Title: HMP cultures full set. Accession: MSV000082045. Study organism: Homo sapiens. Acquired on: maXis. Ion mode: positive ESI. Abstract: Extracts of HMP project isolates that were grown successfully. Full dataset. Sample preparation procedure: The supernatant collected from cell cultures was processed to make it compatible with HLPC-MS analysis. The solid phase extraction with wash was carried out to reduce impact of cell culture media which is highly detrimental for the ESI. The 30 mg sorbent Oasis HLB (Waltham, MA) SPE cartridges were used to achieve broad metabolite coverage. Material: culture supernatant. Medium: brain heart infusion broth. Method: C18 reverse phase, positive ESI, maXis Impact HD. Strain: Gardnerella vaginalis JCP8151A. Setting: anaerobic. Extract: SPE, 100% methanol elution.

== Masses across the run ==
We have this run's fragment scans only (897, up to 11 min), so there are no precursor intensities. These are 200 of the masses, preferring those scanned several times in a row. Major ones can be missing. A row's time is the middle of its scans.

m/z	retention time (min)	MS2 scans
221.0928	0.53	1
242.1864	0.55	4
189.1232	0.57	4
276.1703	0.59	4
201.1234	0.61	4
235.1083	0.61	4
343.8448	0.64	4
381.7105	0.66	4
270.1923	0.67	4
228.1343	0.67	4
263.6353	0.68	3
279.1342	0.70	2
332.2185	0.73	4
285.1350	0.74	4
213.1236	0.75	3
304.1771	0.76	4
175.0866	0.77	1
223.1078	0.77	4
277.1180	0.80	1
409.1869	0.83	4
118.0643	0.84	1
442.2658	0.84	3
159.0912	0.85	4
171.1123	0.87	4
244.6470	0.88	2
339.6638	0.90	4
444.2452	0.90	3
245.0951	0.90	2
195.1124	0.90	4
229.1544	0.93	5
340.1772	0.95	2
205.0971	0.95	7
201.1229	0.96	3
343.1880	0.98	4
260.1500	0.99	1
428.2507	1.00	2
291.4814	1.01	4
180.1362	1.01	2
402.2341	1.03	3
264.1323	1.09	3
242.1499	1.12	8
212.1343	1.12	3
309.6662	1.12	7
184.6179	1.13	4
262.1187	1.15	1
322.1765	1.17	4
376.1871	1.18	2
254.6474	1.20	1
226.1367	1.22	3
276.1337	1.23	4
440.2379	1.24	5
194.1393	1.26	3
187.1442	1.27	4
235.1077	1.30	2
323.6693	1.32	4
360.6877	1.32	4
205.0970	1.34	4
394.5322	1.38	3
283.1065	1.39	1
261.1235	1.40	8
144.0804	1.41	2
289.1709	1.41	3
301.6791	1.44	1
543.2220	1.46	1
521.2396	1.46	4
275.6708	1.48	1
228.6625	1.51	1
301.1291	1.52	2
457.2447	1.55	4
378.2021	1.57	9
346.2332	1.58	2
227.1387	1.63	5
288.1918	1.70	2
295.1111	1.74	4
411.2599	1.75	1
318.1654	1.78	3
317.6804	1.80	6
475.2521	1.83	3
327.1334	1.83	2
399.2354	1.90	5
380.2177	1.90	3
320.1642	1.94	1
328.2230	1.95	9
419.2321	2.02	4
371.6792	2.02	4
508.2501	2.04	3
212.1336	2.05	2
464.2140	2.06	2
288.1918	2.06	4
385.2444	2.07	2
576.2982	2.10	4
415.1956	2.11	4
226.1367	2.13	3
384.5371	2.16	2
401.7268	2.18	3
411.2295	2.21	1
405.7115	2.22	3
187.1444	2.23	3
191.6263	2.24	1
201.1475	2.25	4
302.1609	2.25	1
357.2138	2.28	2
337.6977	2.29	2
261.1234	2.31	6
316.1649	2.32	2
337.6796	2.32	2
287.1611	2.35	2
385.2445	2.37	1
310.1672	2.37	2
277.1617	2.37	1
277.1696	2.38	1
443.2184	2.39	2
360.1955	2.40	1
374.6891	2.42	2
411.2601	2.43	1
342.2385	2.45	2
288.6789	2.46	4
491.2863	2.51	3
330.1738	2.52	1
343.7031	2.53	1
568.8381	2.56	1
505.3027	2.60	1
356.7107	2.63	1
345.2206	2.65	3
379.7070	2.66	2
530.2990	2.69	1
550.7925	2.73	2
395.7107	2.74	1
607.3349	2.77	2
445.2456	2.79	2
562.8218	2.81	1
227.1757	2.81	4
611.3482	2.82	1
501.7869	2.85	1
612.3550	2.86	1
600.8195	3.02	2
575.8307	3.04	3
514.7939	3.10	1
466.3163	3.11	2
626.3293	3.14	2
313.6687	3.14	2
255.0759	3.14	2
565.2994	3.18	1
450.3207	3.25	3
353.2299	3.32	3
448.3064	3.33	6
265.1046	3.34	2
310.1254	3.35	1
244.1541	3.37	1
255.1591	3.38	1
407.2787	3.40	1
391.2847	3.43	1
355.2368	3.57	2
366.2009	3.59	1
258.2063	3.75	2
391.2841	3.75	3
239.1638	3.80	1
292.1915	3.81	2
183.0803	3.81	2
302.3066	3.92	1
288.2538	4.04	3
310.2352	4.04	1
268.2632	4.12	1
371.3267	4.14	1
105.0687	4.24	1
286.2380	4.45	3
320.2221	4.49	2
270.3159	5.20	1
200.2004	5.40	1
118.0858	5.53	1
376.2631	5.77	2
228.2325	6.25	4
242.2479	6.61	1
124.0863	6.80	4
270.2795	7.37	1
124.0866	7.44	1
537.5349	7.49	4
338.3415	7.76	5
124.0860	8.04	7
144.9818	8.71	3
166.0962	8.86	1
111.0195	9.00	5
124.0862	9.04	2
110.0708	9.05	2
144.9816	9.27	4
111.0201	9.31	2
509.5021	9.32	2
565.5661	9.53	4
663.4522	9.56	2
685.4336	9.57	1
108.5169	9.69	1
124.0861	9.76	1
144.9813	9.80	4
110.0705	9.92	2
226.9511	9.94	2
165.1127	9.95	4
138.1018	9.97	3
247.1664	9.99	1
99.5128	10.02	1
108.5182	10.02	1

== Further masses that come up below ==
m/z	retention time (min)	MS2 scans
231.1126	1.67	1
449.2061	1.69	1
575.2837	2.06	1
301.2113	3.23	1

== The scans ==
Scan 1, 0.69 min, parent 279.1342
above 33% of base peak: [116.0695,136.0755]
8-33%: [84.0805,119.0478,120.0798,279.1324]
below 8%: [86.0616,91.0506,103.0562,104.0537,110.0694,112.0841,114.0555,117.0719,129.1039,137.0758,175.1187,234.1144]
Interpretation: Formula C14H18N2O4, ion [M+H]+. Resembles tyrosyl-proline (NC(Cc1ccc(O)cc1)C(=O)N1CCCC1C(=O)O) but not peak for peak; possibly an isomer. Compound class: Organic acids and derivatives > Carboxylic acids and derivatives.
Peak assignments: 279.1324 = C14H19N2O4+ (precursor); 136.0755 = C8H10NO+ loss of C6H9NO3; 119.0478 = C8H7O+ loss of C6H12N2O3; 116.0695 = C5H10NO2+ loss of C9H9NO2; 114.0555 = C5H8NO2+ loss of C9H11NO2; 91.0506 = C2H7N2O2+ loss of C12H12O2; 84.0805 = C5H10N+ loss of C9H9NO4

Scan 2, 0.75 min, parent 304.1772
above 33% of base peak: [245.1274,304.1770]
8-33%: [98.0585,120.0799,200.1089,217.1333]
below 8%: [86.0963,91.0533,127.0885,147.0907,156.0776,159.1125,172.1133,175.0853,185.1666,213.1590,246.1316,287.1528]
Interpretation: Likely N=C(N)NCCCC1NC(=O)C(Cc2ccccc2)NC1=O or a close isomer (C15H21N5O2, [M+H]+). Estimated probability 0.76. Class: Carboxylic acids and derivatives.
Peak assignments: 304.1770 = C15H22N5O2+ (precursor); 245.1274 = C14H17N2O2+ loss of CH5N3; 217.1333 = C13H17N2O+ loss of C2H5N3O; 175.0853 = C10H11N2O+ loss of C5H11N3O; 159.1125 = C7H15N2O2+ loss of C8H7N3; 147.0907 = C9H11N2+ loss of C6H11N3O2; 91.0533 = C7H7+; 86.0963 = C5H12N+

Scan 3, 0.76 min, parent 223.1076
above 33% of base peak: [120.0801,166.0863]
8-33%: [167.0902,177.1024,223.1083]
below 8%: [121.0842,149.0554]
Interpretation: Glycyl-L-phenylalanine, C11H14N2O3, [M+H]+, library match (level 2). SMILES O=C(O)C(Cc1ccccc1)NC(=O)CN.
Peak assignments: 223.1083 = C11H15N2O3+ (precursor); 177.1024 = C10H13N2O+ loss of CH2O2; 166.0863 = C9H12NO2+ from *NC(Cc1ccccc1)C(=O)O

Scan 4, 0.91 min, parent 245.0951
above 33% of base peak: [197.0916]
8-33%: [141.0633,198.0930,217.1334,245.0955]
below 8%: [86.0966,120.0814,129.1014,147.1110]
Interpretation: Tentatively CSCCC1NC(=O)C2CC(O)CN2C1=O or a related isomer (C10H16N2O3S, [M+H]+). Estimated probability 0.61. Class: Carboxylic acids and derivatives.
Peak assignments: 245.0955 = C10H17N2O3S+ (precursor); 197.0916 = C9H13N2O3+ loss of CH4S; 147.1110 = C6H15N2O2+ loss of C4H2OS; 129.1014 = C6H13N2O+ loss of C4H4O2S; 86.0966 = C5H12N+ loss of C5H5NO3S

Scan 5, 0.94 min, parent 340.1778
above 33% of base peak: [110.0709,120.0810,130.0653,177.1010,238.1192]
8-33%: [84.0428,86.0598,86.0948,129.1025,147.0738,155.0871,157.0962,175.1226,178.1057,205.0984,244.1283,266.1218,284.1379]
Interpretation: Likely Alogliptin, Cn1c(=O)cc(N2CCCC(N)C2)n(Cc2ccccc2C#N)c1=O or a close isomer (C18H21N5O2, [M+H]+). This scan alone may not settle the call. Estimated probability 0.74.
Structure candidates for C18H21N5O2 [M+H]+, most likely first: Alogliptin, Cn1c(=O)cc(N2CCCC(N)C2)n(Cc2ccccc2C#N)c1=O: 42%; not listed: 58%
Peak assignments: 284.1379 = C16H18N3O2+ loss of C2H4N2; 238.1192 = C14H14N4+•; 177.1010 = C10H13N2O+ loss of C8H9N3O; 175.1226 = C11H15N2+ loss of C7H7N3O2; 157.0962 = C7H13N2O2+ loss of C11H9N3; 130.0653 = C9H8N+; 129.1025 = C6H13N2O+; 110.0709 = C5H8N3+; 86.0598 = C4H8NO+

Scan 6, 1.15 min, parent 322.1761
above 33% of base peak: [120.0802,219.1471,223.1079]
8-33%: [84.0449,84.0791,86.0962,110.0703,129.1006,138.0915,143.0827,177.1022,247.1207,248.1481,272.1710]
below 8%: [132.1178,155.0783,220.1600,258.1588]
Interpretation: Likely Val-Phe-Gly, CC(C)C(N)C(=O)NC(Cc1ccccc1)C(=O)NCC(=O)O or a close isomer (C16H23N3O4, [M+H]+). Estimated probability 0.78. Class: Polypeptides.
Peak assignments: 258.1588 = C15H20N3O+ loss of CH2O2 + H2O; 223.1079 = C11H15N2O3+ loss of C5H9NO; 219.1471 = C13H19N2O+ loss of C3H5NO3; 177.1022 = C10H13N2O+ loss of C6H11NO3; 138.0915 = C8H12NO+ loss of C8H12N2O3; 129.1006 = C6H13N2O+ loss of C10H11NO3; 110.0703 = C5H8N3+; 86.0962 = C5H12N+; 84.0449 = C4H6NO+

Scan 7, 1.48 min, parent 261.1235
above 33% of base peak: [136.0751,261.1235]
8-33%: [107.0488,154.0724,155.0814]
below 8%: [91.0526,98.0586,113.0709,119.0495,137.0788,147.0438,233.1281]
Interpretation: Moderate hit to cyclo(tyrosyl-prolyl), O=C1C(Cc2ccc(O)cc2)N=C(O)C2CCCN12; C14H16N2O3 as [M+H]+. The formula is firmer than the structure.
Peak assignments: 261.1235 = C14H17N2O3+ (precursor); 233.1281 = C13H17N2O2+ loss of CO; 155.0814 = C7H11N2O2+ loss of C7H6O; 154.0724 = C7H10N2O2+•; 147.0438 = C9H7O2+ loss of C5H10N2O; 136.0751 = C8H10NO+ loss of C6H7NO2; 119.0495 = C8H7O+ loss of C6H10N2O2; 113.0709 = C5H9N2O+ loss of C9H8O2; 107.0488 = C7H7O+ loss of C7H10N2O2; 98.0586 = C5H8NO+ loss of C9H9NO2

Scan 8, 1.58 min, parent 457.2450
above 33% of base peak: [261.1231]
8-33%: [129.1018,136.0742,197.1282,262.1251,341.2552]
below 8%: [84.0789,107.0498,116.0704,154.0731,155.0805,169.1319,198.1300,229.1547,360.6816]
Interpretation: Tentatively Mabetailiamide, CC(C)C1NC(=O)C2CCCN2C(=O)C(Cc2ccc(O)cc2)NC(=O)C2CCCN2C1=O or a related isomer (C24H32N4O5, [M+H]+). Estimated probability 0.57.
Peak assignments: 341.2552 = C22H33N2O+ loss of C2N2O4; 261.1231 = C14H17N2O3+ loss of C10H16N2O2; 229.1547 = C11H21N2O3+; 197.1282 = C10H17N2O2+; 169.1319 = C9H17N2O+; 155.0805 = C7H11N2O2+; 136.0742 = C8H10NO+; 129.1018 = C6H13N2O+; 116.0704 = C5H10NO2+; 107.0498 = C7H7O+

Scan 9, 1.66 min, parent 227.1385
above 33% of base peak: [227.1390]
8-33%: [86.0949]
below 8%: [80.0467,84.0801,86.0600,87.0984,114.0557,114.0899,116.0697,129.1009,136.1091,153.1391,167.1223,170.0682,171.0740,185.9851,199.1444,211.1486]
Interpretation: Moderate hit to cyclo(L-Leu-L-4-Hyp), CC(C)CC1NC(=O)C2CC(O)CN2C1=O; C11H18N2O3 as [M+H]+. The formula is firmer than the structure.
Peak assignments: 227.1390 = C11H19N2O3+ (precursor); 199.1444 = C10H19N2O2+ loss of CO; 153.1391 = C9H17N2+ loss of C2H2O3; 114.0899 = C6H12NO+ loss of C5H7NO2; 114.0557 = C5H8NO2+ loss of C6H11NO; 86.0949 = C5H12N+ loss of C6H7NO3; 86.0600 = C4H8NO+ loss of C7H11NO2

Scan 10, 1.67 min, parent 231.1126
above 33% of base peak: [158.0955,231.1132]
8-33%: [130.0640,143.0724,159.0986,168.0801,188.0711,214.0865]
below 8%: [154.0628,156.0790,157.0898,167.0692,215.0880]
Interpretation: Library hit: Tetrahydroharman-3-carboxylic acid; C13H14N2O2; [M+H]+; CC1NC(C(=O)O)Cc2c1[nH]c1ccccc21.
Peak assignments: 231.1132 = C13H15N2O2+ (precursor); 214.0865 = C13H12NO2+ loss of NH3; 188.0711 = C11H10NO2+ loss of C2H5N; 168.0801 = C12H10N+ loss of CH5NO2; 158.0955 = C11H12N+ loss of C2H3NO2; 156.0790 = C11H10N+ loss of C2H5NO2; 143.0724 = C10H9N+•; 130.0640 = C9H8N+ indolylmethyl (quinolinium)

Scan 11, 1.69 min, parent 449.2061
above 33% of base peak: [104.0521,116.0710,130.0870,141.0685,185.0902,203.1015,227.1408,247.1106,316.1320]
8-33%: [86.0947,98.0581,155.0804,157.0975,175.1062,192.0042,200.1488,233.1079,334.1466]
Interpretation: Likely CSCCC(NC(=O)C(NC(=O)C(N)C(C)O)C(C)O)C(=O)N1CCCC1C(=O)O or a close isomer (C18H32N4O7S, [M+H]+). Estimated probability 0.73.
Peak assignments: 316.1320 = C13H22N3O4S+ loss of C5H11NO3; 247.1106 = C10H19N2O3S+; 233.1079 = C16H13N2+; 203.1015 = C8H15N2O4+; 185.0902 = C8H13N2O3+; 175.1062 = C7H15N2O3+; 157.0975 = C7H13N2O2+; 155.0804 = C7H11N2O2+; 141.0685 = C11H9+; 130.0870 = C6H12NO2+; 116.0710 = C5H10NO2+; 104.0521 = C4H10NS+

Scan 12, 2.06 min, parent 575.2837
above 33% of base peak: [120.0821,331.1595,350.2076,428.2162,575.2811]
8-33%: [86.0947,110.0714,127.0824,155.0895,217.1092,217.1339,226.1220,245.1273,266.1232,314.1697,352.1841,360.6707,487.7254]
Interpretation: Tentatively NC(=O)CCC(NC(=O)C1CCCN1C(=O)C1CCCN1C(=O)C(N)Cc1ccccc1)C(=O)NC(CO)C(=O)O or a related isomer (C27H38N6O8, [M+H]+). Estimated probability 0.67. Class: Polypeptides. This scan alone may not settle the call.
Peak assignments: 575.2811 = C27H39N6O8+ (precursor); 428.2162 = C23H30N3O5+ loss of C4H9N3O3; 331.1595 = C13H23N4O6+; 314.1697 = C14H24N3O5+; 245.1273 = C14H17N2O2+; 226.1220 = C15H16NO+; 217.1339 = C13H17N2O+; 110.0714 = C5H8N3+

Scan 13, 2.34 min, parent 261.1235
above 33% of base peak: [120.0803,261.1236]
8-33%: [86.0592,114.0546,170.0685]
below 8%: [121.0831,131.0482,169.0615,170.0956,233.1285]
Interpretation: Tentative: cyclo(Phe-4-Hyp) (C14H16N2O3, [M+H]+), O=C1NC(Cc2ccccc2)C(=O)N2CC(O)CC12, or a close isomer.
Peak assignments: 261.1236 = C14H17N2O3+ (precursor); 233.1285 = C13H17N2O2+ loss of CO; 170.0685 = C7H10N2O3+•; 131.0482 = C9H7O+ loss of C5H10N2O2; 114.0546 = C5H8NO2+ loss of C9H9NO

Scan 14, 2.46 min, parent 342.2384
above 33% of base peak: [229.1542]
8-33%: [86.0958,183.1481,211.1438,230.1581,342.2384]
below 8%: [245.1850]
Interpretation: Level 3: C17H31N3O4 | [M+H]+ | diprotin A or isomer | CCC(C)C(N)C(=O)N1CCCC1C(=O)NC(C(=O)O)C(C)CC.
Peak assignments: 342.2384 = C17H32N3O4+ (precursor); 229.1542 = C11H21N2O3+ loss of C6H11NO; 211.1438 = C11H19N2O2+ loss of C6H13NO2; 183.1481 = C10H19N2O+ loss of C7H13NO3; 86.0958 = C5H12N+

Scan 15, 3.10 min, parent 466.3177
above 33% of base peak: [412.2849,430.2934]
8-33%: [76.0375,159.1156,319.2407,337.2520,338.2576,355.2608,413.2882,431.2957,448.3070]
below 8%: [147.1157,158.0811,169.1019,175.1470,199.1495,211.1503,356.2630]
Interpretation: [M+H]+ of C26H43NO6. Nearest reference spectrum glycohyocholic acid, CC(CCC(=O)NCC(=O)O)C1CCC2C3C(O)C(O)C4CC(O)CCC4(C)C3CCC12C; the fit is partial, so an isomer is as likely. Ambiguous: glycocholic acid (CC(CCC(=O)NCC(=O)O)C1CCC2C3C(O)CC4CC(O)CCC4(C)C3CC(O)C12C) fits too. Class: Steroids and steroid derivatives.
Peak assignments: 448.3070 = C26H42NO5+ loss of H2O; 430.2934 = C26H40NO4+ loss of 2 H2O; 412.2849 = C26H38NO3+ loss of 3 H2O; 355.2608 = C24H35O2+; 337.2520 = C24H33O+; 319.2407 = C24H31+

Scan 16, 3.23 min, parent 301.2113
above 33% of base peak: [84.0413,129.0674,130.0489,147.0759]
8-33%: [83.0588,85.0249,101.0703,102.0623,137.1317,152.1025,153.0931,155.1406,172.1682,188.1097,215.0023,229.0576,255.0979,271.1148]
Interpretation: Tentatively Gln-C10:0, CCCCCCCCCC(=O)NC(CCC(N)=O)C(=O)O or a related isomer (C15H28N2O4, [M+H]+).

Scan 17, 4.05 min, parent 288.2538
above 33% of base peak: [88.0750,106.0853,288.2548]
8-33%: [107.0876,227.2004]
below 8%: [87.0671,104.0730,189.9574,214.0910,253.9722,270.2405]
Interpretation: Lauryl diethanolamide, CCCCCCCCCCCC(=O)N(CCO)CCO or a close isomer (C16H33NO3, [M+H]+). Estimated probability 0.95. Class: Fatty Acyls.
Structure candidates for C16H33NO3 [M+H]+, most likely first: Lauryl diethanolamide, CCCCCCCCCCCC(=O)N(CCO)CCO: 15%; not listed: 85%
Peak assignments: 288.2548 = C16H34NO3+ (precursor); 270.2405 = C16H32NO2+ loss of H2O; 227.2004 = C14H27O2+ loss of C2H7NO; 106.0853 = C4H12NO2+ loss of C12H22O; 88.0750 = C4H10NO+

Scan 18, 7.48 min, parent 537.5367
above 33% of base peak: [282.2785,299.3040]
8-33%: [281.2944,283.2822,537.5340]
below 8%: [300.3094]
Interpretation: Tentatively N-[2-(hexadecanoylamino)ethyl]hexadecanamide, CCCCCCCCCCCCCCCC(=O)NCCNC(=O)CCCCCCCCCCCCCCC or a related isomer (C34H68N2O2, [M+H]+). Estimated probability 0.68. Class: Fatty Acyls.
Peak assignments: 537.5340 = C34H69N2O2+ (precursor); 299.3040 = C18H39N2O+; 282.2785 = C18H36NO+; 281.2944 = C18H37N2+

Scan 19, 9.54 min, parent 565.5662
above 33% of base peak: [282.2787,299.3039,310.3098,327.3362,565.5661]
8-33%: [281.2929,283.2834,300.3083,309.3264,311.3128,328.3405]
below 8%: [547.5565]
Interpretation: Likely N-[2-(hexadecanoylamino)ethyl]octadecanamide, CCCCCCCCCCCCCCCCCC(=O)NCCNC(=O)CCCCCCCCCCCCCCC or a close isomer (C36H72N2O2, [M+H]+). Estimated probability 0.73. Class: Fatty Acyls.
Peak assignments: 565.5661 = C36H73N2O2+ (precursor); 547.5565 = C36H71N2O+ loss of H2O; 327.3362 = C20H43N2O+; 310.3098 = C20H40NO+; 309.3264 = C20H41N2+; 299.3039 = C18H39N2O+; 282.2787 = C18H36NO+; 281.2929 = C18H37N2+

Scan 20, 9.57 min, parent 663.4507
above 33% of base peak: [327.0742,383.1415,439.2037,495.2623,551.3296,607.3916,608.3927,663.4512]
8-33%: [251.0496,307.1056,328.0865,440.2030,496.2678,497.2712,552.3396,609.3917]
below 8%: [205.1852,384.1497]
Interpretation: [M+H]+ of C42H63O4P. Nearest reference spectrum Tris(2,4-di-tert-butylphenyl)phosphate, CC(C)(C)c1ccc(OP(=O)(Oc2ccc(C(C)(C)C)cc2C(C)(C)C)Oc2ccc(C(C)(C)C)cc2C(C)(C)C)c(C(C)(C)C)c1; the fit is partial, so an isomer is as likely. Class: Organic phosphoric acids and derivatives.
Peak assignments: 663.4512 = C42H64O4P+ (precursor); 607.3916 = C38H56O4P+ loss of C4H8; 551.3296 = C34H48O4P+ loss of C8H16; 439.2037 = C26H32O4P+; 383.1415 = C22H24O4P+

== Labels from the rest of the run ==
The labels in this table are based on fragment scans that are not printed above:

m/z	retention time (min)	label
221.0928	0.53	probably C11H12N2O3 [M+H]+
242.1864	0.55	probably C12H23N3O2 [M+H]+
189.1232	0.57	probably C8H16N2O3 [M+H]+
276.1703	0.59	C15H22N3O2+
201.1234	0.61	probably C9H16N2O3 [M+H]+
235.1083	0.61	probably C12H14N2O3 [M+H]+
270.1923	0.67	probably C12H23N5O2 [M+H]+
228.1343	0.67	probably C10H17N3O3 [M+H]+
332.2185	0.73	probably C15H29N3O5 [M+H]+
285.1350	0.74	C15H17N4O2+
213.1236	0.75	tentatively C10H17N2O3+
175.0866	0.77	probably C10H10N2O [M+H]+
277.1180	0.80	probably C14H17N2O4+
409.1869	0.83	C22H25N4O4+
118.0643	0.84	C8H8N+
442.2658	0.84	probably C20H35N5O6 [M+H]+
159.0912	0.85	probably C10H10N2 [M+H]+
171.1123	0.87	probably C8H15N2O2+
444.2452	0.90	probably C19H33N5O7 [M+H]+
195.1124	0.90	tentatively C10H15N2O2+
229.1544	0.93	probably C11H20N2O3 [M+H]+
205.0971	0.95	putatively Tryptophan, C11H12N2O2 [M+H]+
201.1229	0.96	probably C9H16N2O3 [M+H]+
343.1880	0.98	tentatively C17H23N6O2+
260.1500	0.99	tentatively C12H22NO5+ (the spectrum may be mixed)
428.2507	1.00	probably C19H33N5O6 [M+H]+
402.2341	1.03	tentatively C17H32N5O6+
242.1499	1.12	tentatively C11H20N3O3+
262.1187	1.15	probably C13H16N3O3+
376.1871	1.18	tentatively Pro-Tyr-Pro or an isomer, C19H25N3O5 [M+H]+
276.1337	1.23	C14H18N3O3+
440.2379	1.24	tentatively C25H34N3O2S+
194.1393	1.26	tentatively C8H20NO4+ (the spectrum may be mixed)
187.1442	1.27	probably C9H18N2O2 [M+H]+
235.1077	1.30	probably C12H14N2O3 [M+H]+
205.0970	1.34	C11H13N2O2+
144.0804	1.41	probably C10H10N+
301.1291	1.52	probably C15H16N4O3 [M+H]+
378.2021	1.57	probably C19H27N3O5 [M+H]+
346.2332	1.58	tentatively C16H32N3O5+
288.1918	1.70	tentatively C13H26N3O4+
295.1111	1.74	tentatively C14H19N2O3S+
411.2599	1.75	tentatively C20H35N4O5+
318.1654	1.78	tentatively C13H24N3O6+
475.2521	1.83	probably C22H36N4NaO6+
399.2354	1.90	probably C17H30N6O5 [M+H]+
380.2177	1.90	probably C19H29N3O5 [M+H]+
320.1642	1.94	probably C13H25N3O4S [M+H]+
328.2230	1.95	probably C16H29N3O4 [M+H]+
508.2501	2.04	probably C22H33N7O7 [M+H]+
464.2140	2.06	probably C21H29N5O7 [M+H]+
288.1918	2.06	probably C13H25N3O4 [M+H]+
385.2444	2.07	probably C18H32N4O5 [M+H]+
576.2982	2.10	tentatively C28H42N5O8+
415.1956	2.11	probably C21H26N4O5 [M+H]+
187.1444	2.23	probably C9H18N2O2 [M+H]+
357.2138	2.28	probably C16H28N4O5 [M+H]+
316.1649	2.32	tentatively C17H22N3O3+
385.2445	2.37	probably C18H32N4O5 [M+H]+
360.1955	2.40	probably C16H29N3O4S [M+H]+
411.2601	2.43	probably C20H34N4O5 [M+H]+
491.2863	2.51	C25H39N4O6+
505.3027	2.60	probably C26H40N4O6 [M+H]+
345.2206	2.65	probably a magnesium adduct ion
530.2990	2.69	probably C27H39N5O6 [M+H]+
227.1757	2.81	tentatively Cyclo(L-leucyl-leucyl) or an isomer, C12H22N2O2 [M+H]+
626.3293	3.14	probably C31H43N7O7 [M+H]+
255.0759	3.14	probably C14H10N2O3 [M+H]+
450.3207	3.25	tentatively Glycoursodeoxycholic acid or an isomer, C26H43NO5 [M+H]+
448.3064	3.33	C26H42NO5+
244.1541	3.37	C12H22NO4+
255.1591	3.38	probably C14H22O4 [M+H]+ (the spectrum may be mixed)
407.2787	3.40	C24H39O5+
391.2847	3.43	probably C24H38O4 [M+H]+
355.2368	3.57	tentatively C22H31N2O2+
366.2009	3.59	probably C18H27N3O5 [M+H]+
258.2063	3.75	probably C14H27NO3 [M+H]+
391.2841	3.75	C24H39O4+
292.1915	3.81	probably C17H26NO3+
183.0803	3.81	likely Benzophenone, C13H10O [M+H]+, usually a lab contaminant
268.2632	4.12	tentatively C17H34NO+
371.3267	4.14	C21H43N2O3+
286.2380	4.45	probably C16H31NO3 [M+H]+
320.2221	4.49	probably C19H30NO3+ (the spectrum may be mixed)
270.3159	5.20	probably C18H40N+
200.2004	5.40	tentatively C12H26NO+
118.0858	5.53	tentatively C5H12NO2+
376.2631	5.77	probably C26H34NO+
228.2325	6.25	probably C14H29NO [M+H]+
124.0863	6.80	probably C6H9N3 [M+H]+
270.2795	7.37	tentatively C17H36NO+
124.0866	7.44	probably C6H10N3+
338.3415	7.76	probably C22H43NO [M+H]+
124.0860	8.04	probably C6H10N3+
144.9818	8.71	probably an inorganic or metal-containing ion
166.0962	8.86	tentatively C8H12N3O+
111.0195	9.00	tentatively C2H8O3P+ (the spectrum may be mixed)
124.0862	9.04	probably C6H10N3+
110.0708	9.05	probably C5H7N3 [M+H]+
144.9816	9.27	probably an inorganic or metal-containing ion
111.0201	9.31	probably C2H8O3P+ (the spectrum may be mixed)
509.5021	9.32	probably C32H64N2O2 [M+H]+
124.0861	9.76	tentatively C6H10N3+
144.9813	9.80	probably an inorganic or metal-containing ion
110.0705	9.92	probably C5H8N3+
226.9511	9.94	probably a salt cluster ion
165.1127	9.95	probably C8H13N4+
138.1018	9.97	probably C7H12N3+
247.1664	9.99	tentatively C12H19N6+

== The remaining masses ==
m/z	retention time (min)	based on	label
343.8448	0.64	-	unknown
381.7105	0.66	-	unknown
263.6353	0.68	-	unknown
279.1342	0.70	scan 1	tentatively tyrosyl-proline or an isomer, C14H18N2O4 [M+H]+
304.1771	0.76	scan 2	likely N=C(N)NCCCC1NC(=O)C(Cc2ccccc2)NC1=O or an isomer, C15H21N5O2 [M+H]+
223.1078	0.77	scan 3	putatively Glycyl-L-phenylalanine, C11H14N2O3 [M+H]+
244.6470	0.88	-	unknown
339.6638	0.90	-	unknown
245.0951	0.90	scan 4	tentatively CSCCC1NC(=O)C2CC(O)CN2C1=O or an isomer, C10H16N2O3S [M+H]+
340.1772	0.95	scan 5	likely Alogliptin or an isomer, C18H21N5O2 [M+H]+
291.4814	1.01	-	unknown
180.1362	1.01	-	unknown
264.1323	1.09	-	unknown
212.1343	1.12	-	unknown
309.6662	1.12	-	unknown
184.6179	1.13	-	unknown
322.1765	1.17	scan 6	likely Val-Phe-Gly or an isomer, C16H23N3O4 [M+H]+
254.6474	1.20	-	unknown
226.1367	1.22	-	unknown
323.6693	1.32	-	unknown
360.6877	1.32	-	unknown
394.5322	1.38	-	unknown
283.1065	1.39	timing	probably [M+Na]+ of the molecule that gives 261.1235 (tentatively cyclo(tyrosyl-prolyl) or an isomer)
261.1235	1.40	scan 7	tentatively cyclo(tyrosyl-prolyl) or an isomer, C14H16N2O3 [M+H]+
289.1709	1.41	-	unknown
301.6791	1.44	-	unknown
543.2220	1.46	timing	probably [2M+Na]+ of the molecule that gives 261.1235 (tentatively cyclo(tyrosyl-prolyl) or an isomer)
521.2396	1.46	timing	probably [2M+H]+ of the molecule that gives 261.1235 (tentatively cyclo(tyrosyl-prolyl) or an isomer)
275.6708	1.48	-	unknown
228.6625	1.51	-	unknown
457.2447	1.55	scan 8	tentatively Mabetailiamide or an isomer, C24H32N4O5 [M+H]+
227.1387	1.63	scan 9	tentatively cyclo(L-Leu-L-4-Hyp) or an isomer, C11H18N2O3 [M+H]+
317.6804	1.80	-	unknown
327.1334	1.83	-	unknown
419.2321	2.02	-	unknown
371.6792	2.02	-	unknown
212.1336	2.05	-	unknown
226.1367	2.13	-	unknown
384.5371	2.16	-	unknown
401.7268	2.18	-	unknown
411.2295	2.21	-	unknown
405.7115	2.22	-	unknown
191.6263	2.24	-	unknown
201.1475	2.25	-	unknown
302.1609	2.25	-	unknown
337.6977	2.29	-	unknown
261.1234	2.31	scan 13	tentatively cyclo(Phe-4-Hyp) or an isomer, C14H16N2O3 [M+H]+
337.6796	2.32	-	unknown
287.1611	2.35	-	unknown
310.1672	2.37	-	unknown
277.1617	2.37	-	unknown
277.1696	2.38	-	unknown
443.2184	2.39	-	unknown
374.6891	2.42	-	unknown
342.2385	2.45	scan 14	tentatively diprotin A or an isomer, C17H31N3O4 [M+H]+
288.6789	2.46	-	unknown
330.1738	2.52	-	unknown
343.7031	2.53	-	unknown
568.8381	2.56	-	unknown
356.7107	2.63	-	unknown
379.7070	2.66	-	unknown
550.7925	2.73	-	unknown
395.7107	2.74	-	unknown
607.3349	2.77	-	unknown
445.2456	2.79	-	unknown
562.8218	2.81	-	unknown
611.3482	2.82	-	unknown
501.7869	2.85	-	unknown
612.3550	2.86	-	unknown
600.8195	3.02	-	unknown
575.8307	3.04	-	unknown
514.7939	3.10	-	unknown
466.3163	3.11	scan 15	tentatively glycohyocholic acid or an isomer, C26H43NO6 [M+H]+
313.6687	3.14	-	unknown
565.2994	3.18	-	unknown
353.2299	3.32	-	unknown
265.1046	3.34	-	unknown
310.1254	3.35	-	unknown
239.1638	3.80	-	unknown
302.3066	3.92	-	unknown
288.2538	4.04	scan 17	Lauryl diethanolamide or an isomer, C16H33NO3 [M+H]+, usually a lab contaminant
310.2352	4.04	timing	probably [M+Na]+ of the molecule that gives 288.2538 (Lauryl diethanolamide or an isomer), usually a lab contaminant
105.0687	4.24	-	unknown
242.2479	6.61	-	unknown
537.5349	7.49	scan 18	tentatively N-[2-(hexadecanoylamino)ethyl]hexadecanamide or an isomer, C34H68N2O2 [M+H]+, usually a lab contaminant
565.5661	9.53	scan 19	likely N-[2-(hexadecanoylamino)ethyl]octadecanamide or an isomer, C36H72N2O2 [M+H]+, usually a lab contaminant
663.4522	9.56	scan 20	tentatively Tris(2,4-di-tert-butylphenyl)phosphate or an isomer, C42H63O4P [M+H]+, usually a lab contaminant
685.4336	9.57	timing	probably [M+Na]+ of the molecule that gives 663.4522 (tentatively Tris(2,4-di-tert-butylphenyl)phosphate or an isomer), usually a lab contaminant
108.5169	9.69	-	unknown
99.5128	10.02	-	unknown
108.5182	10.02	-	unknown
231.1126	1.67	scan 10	putatively Tetrahydroharman-3-carboxylic acid, C13H14N2O2 [M+H]+
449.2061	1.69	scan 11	likely CSCCC(NC(=O)C(NC(=O)C(N)C(C)O)C(C)O)C(=O)N1CCCC1C(=O)O or an isomer, C18H32N4O7S [M+H]+
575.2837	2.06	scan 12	tentatively NC(=O)CCC(NC(=O)C1CCCN1C(=O)C1CCCN1C(=O)C(N)Cc1ccccc1)C(=O)NC(CO)C(=O)O or an isomer, C27H38N6O8 [M+H]+
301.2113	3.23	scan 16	tentatively Gln-C10:0 or an isomer, C15H28N2O4 [M+H]+

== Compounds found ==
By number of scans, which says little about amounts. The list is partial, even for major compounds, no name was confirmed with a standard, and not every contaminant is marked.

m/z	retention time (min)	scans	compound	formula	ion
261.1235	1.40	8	tentatively cyclo(tyrosyl-prolyl) or an isomer	C14H16N2O3	[M+H]+
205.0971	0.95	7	putatively Tryptophan	C11H12N2O2	[M+H]+
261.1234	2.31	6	tentatively cyclo(Phe-4-Hyp) or an isomer	C14H16N2O3	[M+H]+
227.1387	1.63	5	tentatively cyclo(L-Leu-L-4-Hyp) or an isomer	C11H18N2O3	[M+H]+
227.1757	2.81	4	tentatively Cyclo(L-leucyl-leucyl) or an isomer	C12H22N2O2	[M+H]+
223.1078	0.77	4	putatively Glycyl-L-phenylalanine	C11H14N2O3	[M+H]+
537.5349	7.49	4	tentatively N-[2-(hexadecanoylamino)ethyl]hexadecanamide or an isomer, usually a lab contaminant	C34H68N2O2	[M+H]+
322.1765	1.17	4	likely Val-Phe-Gly or an isomer	C16H23N3O4	[M+H]+
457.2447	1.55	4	tentatively Mabetailiamide or an isomer	C24H32N4O5	[M+H]+
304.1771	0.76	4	likely N=C(N)NCCCC1NC(=O)C(Cc2ccccc2)NC1=O or an isomer	C15H21N5O2	[M+H]+
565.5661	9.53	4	likely N-[2-(hexadecanoylamino)ethyl]octadecanamide or an isomer, usually a lab contaminant	C36H72N2O2	[M+H]+
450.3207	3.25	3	tentatively Glycoursodeoxycholic acid or an isomer	C26H43NO5	[M+H]+
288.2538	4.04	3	Lauryl diethanolamide or an isomer, usually a lab contaminant	C16H33NO3	[M+H]+
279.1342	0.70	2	tentatively tyrosyl-proline or an isomer	C14H18N2O4	[M+H]+
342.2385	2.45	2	tentatively diprotin A or an isomer	C17H31N3O4	[M+H]+
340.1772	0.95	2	likely Alogliptin or an isomer	C18H21N5O2	[M+H]+
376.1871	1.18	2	tentatively Pro-Tyr-Pro or an isomer	C19H25N3O5	[M+H]+
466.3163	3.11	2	tentatively glycohyocholic acid or an isomer	C26H43NO6	[M+H]+
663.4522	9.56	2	tentatively Tris(2,4-di-tert-butylphenyl)phosphate or an isomer, usually a lab contaminant	C42H63O4P	[M+H]+
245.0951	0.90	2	tentatively CSCCC1NC(=O)C2CC(O)CN2C1=O or an isomer	C10H16N2O3S	[M+H]+
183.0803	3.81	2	likely Benzophenone, usually a lab contaminant	C13H10O	[M+H]+
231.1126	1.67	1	putatively Tetrahydroharman-3-carboxylic acid	C13H14N2O2	[M+H]+
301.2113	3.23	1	tentatively Gln-C10:0 or an isomer	C15H28N2O4	[M+H]+
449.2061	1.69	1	likely CSCCC(NC(=O)C(NC(=O)C(N)C(C)O)C(C)O)C(=O)N1CCCC1C(=O)O or an isomer	C18H32N4O7S	[M+H]+
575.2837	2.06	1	tentatively NC(=O)CCC(NC(=O)C1CCCN1C(=O)C1CCCN1C(=O)C(N)Cc1ccccc1)C(=O)NC(CO)C(=O)O or an isomer	C27H38N6O8	[M+H]+